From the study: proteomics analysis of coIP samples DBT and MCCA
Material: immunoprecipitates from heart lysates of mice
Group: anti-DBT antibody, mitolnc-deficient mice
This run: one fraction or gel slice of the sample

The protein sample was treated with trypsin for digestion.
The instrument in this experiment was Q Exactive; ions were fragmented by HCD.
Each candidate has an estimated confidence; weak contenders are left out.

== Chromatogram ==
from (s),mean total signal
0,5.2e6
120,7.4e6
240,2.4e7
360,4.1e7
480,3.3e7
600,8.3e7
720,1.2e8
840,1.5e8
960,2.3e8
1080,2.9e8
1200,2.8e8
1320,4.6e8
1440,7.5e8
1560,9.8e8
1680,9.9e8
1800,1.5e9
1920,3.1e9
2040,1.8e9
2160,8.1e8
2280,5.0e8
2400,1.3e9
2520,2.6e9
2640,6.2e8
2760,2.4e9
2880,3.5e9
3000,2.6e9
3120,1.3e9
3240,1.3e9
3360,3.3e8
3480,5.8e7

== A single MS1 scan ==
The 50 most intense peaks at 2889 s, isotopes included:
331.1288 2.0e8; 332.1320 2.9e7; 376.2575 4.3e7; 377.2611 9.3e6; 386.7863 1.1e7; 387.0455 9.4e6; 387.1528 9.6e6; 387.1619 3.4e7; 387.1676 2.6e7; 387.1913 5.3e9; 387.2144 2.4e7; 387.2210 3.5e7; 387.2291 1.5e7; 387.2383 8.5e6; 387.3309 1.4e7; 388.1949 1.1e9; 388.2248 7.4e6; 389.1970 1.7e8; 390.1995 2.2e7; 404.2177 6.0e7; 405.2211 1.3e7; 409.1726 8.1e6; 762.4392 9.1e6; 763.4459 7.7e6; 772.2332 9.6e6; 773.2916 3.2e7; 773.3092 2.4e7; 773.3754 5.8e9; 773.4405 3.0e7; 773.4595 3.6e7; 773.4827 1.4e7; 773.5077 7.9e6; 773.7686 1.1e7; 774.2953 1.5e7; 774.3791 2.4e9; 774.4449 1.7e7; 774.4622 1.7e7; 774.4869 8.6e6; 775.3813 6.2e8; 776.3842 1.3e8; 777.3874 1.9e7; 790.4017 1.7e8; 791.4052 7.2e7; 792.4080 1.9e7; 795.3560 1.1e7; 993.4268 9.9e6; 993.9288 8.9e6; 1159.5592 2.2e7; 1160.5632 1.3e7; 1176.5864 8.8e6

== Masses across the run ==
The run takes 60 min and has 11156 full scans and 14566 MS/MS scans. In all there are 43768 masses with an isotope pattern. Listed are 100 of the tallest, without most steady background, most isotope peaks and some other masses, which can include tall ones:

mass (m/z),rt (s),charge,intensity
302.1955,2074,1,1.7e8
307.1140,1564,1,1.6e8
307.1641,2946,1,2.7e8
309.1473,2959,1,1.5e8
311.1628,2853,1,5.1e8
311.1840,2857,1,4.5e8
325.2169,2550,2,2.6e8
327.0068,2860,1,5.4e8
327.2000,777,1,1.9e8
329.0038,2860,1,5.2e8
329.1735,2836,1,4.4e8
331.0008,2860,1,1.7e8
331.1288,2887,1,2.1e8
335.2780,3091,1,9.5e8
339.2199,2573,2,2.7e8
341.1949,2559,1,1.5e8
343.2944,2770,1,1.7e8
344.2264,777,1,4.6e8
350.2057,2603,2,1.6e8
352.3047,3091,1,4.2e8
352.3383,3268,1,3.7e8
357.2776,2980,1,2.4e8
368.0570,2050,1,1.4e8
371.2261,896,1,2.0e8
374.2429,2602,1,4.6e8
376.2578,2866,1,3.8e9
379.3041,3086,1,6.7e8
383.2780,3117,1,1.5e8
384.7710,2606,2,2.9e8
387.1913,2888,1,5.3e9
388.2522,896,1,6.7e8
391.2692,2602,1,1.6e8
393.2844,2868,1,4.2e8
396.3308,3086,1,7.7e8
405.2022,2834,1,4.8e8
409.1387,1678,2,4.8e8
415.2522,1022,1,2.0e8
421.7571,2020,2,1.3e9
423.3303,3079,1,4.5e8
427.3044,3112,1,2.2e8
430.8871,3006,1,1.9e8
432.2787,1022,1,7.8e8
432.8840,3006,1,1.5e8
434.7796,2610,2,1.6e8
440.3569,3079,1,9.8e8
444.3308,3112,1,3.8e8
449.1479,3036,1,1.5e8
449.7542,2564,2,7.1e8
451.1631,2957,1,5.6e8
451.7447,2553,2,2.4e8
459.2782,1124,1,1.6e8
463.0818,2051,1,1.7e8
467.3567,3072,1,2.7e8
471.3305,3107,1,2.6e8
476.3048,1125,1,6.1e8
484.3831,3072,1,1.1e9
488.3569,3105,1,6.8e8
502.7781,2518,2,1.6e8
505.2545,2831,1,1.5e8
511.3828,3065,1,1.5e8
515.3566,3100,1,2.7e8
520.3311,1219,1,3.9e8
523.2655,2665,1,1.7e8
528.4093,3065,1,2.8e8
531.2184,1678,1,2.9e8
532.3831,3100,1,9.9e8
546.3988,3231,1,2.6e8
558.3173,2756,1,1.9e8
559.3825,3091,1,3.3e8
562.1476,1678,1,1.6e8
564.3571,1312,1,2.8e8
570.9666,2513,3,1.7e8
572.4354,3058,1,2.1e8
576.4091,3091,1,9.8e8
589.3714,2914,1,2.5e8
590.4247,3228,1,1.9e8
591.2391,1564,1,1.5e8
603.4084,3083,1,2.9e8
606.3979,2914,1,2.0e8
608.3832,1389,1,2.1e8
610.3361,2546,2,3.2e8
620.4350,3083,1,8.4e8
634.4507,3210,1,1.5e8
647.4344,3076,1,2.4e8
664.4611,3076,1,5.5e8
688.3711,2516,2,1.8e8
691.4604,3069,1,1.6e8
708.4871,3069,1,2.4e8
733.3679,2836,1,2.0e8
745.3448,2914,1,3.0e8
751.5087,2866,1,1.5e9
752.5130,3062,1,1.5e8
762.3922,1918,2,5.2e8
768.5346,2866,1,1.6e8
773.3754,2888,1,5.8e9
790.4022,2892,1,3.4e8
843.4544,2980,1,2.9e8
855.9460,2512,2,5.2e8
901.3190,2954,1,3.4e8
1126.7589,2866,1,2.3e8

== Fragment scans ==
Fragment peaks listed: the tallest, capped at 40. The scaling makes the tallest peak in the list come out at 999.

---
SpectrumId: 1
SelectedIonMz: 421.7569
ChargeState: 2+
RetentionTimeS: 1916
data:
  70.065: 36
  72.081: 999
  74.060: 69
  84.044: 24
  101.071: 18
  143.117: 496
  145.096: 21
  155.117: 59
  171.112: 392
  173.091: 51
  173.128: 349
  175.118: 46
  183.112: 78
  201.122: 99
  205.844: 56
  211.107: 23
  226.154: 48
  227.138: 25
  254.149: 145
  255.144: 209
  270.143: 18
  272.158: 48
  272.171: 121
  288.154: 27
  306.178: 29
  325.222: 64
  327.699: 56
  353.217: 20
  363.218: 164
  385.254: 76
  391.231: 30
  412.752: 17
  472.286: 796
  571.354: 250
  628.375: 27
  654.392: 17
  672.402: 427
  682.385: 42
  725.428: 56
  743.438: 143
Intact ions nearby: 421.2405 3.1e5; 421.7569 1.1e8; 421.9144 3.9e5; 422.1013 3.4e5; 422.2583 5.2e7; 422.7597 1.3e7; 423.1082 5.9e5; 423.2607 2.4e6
Assignments: 70.065 -> imm P, 72.081 -> imm V, 74.060 -> imm T, 143.117 -> a2, 145.096 -> internal AT-CO, 171.112 -> b2, 173.091 -> internal AT, 173.128 -> internal TV-CO, 175.118 -> y1, 183.112 -> internal TV-H2O, 201.122 -> internal TV, 254.149 -> b3-H2O, 255.144 -> y2-NH3, 270.143 -> internal TVS-H2O, 272.158 -> b3, 272.171 -> y2, 288.154 -> internal TVS, 327.699 -> y6-H2O^2, 353.217 -> b4-H2O, 363.218 -> y7-H2O^2, 385.254 -> y3, 412.752 -> p-H2O^2, 472.286 -> y4, 654.392 -> y6-H2O, 672.402 -> y6, 725.428 -> y7-H2O, 743.438 -> y7
Sequence: VATVSLPR
Confidence in the match: 99%
Not ruled out: none

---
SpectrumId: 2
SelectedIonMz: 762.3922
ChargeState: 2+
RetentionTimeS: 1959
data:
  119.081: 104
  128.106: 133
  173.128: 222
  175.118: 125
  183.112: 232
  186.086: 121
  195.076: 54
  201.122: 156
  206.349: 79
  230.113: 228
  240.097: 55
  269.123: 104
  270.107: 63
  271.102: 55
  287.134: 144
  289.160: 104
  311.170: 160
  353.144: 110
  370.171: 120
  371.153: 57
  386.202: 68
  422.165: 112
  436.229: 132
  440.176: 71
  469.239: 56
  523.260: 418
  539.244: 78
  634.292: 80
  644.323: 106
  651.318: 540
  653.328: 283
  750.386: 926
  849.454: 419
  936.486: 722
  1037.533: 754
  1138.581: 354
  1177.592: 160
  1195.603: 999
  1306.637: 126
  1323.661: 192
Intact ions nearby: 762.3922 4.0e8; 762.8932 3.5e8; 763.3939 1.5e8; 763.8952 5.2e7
Assignments: 173.128 -> a2, 175.118 -> y1, 183.112 -> b2-H2O, 186.086 -> internal QG, 201.122 -> b2, 230.113 -> internal TQ, 269.123 -> internal TQG-H2O, 287.134 -> internal TQG, 289.160 -> y2, 311.170 -> b3-H2O, 386.202 -> b4, 436.229 -> y3, 469.239 -> b5-H2O, 523.260 -> y4, 634.292 -> y5-NH3, 651.318 -> y5, 653.328 -> y12-H2O^2, 750.386 -> y6, 849.454 -> y7, 936.486 -> y8, 1037.533 -> y9, 1138.581 -> y10, 1177.592 -> y11-H2O, 1195.603 -> y11, 1306.637 -> y12-NH3, 1323.661 -> y12
Sequence: VTQGTTSVVQSFNR
Confidence in the match: 99%
Not ruled out: none

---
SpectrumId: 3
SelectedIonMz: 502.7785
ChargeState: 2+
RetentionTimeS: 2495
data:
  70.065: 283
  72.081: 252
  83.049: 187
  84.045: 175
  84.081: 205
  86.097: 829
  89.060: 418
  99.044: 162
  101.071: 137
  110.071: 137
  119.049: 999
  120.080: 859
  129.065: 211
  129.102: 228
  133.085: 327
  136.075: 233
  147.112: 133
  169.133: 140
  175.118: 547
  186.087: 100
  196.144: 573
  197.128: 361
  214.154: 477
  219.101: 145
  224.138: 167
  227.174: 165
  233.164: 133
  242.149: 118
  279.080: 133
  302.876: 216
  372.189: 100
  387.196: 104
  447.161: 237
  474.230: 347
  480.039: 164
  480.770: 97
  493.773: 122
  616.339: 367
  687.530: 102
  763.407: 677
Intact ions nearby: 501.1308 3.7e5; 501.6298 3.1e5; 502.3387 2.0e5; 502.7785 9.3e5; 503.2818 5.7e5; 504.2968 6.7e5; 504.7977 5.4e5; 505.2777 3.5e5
Assignments: 72.081 -> imm V, 84.045 -> imm Q-NH3, 86.097 -> imm L/I, 101.071 -> a1, 120.080 -> imm F, 175.118 -> y1, 214.154 -> a2, 224.138 -> b2-H2O, 242.149 -> b2, 372.189 -> b3-NH3, 493.773 -> p-H2O^2, 616.339 -> b6, 763.407 -> y7
Sequence: QIFLGGVDR
Confidence in the match: 90%
Not ruled out: none

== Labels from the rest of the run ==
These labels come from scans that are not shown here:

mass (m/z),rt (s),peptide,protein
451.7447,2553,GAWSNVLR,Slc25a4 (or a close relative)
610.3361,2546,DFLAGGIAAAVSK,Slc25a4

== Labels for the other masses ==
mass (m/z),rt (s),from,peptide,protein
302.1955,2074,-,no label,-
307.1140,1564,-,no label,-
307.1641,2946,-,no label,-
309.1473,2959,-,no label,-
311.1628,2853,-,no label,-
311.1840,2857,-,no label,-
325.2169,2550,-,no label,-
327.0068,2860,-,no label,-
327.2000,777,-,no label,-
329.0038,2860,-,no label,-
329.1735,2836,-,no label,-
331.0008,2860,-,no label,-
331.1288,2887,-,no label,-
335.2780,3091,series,"likely a PEG-type polymer or detergent, in a series 44.026 Da apart in neutral mass",-
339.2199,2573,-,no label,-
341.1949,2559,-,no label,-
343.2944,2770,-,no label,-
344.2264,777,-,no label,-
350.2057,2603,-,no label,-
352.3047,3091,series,"likely a PEG-type polymer or detergent, in a series 44.026 Da apart in neutral mass",-
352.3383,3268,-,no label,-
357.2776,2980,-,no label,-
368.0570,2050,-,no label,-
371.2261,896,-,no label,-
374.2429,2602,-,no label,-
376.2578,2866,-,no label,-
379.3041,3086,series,"likely a PEG-type polymer or detergent, in a series 44.026 Da apart in neutral mass",-
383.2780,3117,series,"likely a PEG-type polymer or detergent, in a series 44.026 Da apart in neutral mass",-
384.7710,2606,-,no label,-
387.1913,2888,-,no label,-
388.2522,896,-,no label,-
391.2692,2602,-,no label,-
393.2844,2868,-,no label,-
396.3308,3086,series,"likely a PEG-type polymer or detergent, in a series 44.026 Da apart in neutral mass",-
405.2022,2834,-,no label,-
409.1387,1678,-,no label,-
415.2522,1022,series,"likely a PEG-type polymer or detergent, in a series 44.026 Da apart in neutral mass",-
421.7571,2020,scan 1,VATVSLPR,"Trypsin (P00761) of Sus scrofa, a contaminant"
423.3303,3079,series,"likely a PEG-type polymer or detergent, in a series 44.026 Da apart in neutral mass",-
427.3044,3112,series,"likely a PEG-type polymer or detergent, in a series 44.026 Da apart in neutral mass",-
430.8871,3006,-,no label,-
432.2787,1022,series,"likely a PEG-type polymer or detergent, in a series 44.026 Da apart in neutral mass",-
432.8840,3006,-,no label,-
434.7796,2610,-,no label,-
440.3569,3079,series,"likely a PEG-type polymer or detergent, in a series 44.026 Da apart in neutral mass",-
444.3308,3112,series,"likely a PEG-type polymer or detergent, in a series 44.026 Da apart in neutral mass",-
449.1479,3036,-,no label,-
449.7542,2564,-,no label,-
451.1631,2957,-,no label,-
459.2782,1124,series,"likely a PEG-type polymer or detergent, in a series 44.026 Da apart in neutral mass",-
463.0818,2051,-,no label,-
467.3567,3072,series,"likely a PEG-type polymer or detergent, in a series 44.026 Da apart in neutral mass",-
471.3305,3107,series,"likely a PEG-type polymer or detergent, in a series 44.026 Da apart in neutral mass",-
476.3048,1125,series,"likely a PEG-type polymer or detergent, in a series 44.026 Da apart in neutral mass",-
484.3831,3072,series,"likely a PEG-type polymer or detergent, in a series 44.026 Da apart in neutral mass",-
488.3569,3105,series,"likely a PEG-type polymer or detergent, in a series 44.026 Da apart in neutral mass",-
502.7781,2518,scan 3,QIFLGGVDR,Slc25a4
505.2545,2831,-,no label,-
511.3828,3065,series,"likely a PEG-type polymer or detergent, in a series 44.026 Da apart in neutral mass",-
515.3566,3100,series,"likely a PEG-type polymer or detergent, in a series 44.026 Da apart in neutral mass",-
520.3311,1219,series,"likely a PEG-type polymer or detergent, in a series 44.026 Da apart in neutral mass",-
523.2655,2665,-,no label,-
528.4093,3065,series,"likely a PEG-type polymer or detergent, in a series 44.026 Da apart in neutral mass",-
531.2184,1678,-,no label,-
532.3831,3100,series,"likely a PEG-type polymer or detergent, in a series 44.026 Da apart in neutral mass",-
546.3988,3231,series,"likely a PEG-type polymer or detergent, in a series 44.026 Da apart in neutral mass",-
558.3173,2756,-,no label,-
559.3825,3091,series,"likely a PEG-type polymer or detergent, in a series 44.026 Da apart in neutral mass",-
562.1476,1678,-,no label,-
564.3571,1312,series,"likely a PEG-type polymer or detergent, in a series 44.026 Da apart in neutral mass",-
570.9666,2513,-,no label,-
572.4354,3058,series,"likely a PEG-type polymer or detergent, in a series 44.026 Da apart in neutral mass",-
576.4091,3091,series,"likely a PEG-type polymer or detergent, in a series 44.026 Da apart in neutral mass",-
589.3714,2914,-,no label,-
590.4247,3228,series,"likely a PEG-type polymer or detergent, in a series 44.026 Da apart in neutral mass",-
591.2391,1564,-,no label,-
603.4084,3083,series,"likely a PEG-type polymer or detergent, in a series 44.026 Da apart in neutral mass",-
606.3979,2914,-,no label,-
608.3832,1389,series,"likely a PEG-type polymer or detergent, in a series 44.026 Da apart in neutral mass",-
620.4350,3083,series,"likely a PEG-type polymer or detergent, in a series 44.026 Da apart in neutral mass",-
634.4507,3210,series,"likely a PEG-type polymer or detergent, in a series 44.026 Da apart in neutral mass",-
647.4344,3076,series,"likely a PEG-type polymer or detergent, in a series 44.026 Da apart in neutral mass",-
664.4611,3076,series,"likely a PEG-type polymer or detergent, in a series 44.026 Da apart in neutral mass",-
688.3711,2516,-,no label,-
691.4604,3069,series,"likely a PEG-type polymer or detergent, in a series 44.026 Da apart in neutral mass",-
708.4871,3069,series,"likely a PEG-type polymer or detergent, in a series 44.026 Da apart in neutral mass",-
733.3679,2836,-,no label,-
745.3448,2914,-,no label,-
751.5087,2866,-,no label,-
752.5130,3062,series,"likely a PEG-type polymer or detergent, in a series 44.026 Da apart in neutral mass",-
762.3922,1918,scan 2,VTQGTTSVVQSFNR,-
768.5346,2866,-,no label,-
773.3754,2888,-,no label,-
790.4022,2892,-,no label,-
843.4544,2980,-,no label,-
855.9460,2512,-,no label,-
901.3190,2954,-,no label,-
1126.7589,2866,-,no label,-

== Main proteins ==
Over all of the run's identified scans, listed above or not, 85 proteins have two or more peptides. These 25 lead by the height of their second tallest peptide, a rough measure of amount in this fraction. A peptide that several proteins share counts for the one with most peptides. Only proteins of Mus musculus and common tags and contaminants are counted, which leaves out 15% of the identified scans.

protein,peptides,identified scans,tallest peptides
"ADP/ATP translocase 1 (Slc25a4, P48962)",28,175,6.5e8 4.0e8 3.2e8
"ATP synthase F(1) complex subunit gamma, mitochondrial (Atp5f1c, Q91VR2)",14,73,1.1e8 1.1e8 8.3e7
"Albumin (ALB, P02769, Bos taurus), a common contaminant",34,79,6.8e7 5.0e7 2.7e7
"Keratin, type II cytoskeletal 1 (KRT1, P04264, Homo sapiens), a common contaminant",31,106,8.2e7 3.3e7 2.9e7
"Lipoamide acyltransferase component of branched-chain alpha-keto acid dehydrogenase complex, mitochondrial (Dbt, P53395)",22,87,6.2e7 3.3e7 2.9e7
"Enoyl-CoA delta isomerase 1, mitochondrial (Eci1, P42125)",11,35,3.8e7 2.8e7 2.3e7
"Immunoglobulin G-binding protein G (spg, P06654, Streptococcus sp.), a common contaminant",7,35,5.3e7 2.6e7 7.6e6
"Keratin, type I cytoskeletal 10 (KRT10, P13645, Homo sapiens), a common contaminant",27,109,4.0e7 2.4e7 2.4e7
"Electron transfer flavoprotein subunit alpha, mitochondrial (Etfa, Q99LC5)",14,58,4.7e7 2.1e7 2.0e7
"Igk protein (Igk, Q58EU8)",16,48,5.1e7 1.8e7 9.9e6
"3-hydroxyacyl-CoA dehydrogenase type-2 (Hsd17b10, O08756)",12,32,3.2e7 1.8e7 1.4e7
"Solute carrier family 25 member 3 (Slc25a3, Q8VEM8)",9,26,2.0e7 1.7e7 1.4e7
"Mitochondrial 2-oxoglutarate/malate carrier protein (Slc25a11, Q9CR62)",12,31,2.2e7 1.6e7 1.3e7
"Electron transfer flavoprotein subunit beta (Etfb, Q9DCW4)",11,25,1.5e7 1.5e7 1.3e7
"ADP/ATP translocase 2 (Slc25a5, P51881)",8,20,1.6e7 1.5e7 1.5e7
"Non-selective voltage-gated ion channel VDAC1 (Vdac1, Q60932)",9,19,1.1e7 1.0e7 4.1e6
"D-beta-hydroxybutyrate dehydrogenase, mitochondrial (Bdh1, Q80XN0)",6,11,1.9e7 1.0e7 5.7e6
"Prohibitin 1 (Phb1, P67778)",9,16,1.1e7 9.9e6 1.8e6
"Keratin, type II cytoskeletal 2 epidermal (KRT2, P35908, Homo sapiens), a common contaminant",19,47,1.3e7 9.4e6 9.3e6
"Succinate--CoA ligase [ADP/GDP-forming] subunit alpha, mitochondrial (Suclg1, Q9WUM5)",7,12,1.2e7 9.3e6 3.4e6
"Glyceraldehyde-3-phosphate dehydrogenase (Gapdh, P16858)",11,36,1.0e7 8.4e6 8.0e6
"Mitochondrial carnitine/acylcarnitine carrier protein (Slc25a20, Q9Z2Z6)",12,36,1.1e7 7.8e6 4.5e6
"Keratin, type I cytoskeletal 9 (KRT9, P35527, Homo sapiens), a common contaminant",15,63,1.8e7 7.4e6 4.6e6
"Trypsin (P00761, Sus scrofa), a common contaminant",5,65,1.3e9 7.1e6 1.1e6
"Succinate dehydrogenase [ubiquinone] iron-sulfur subunit, mitochondrial (Sdhb, Q9CQA3)",7,9,9.0e6 6.9e6 2.6e6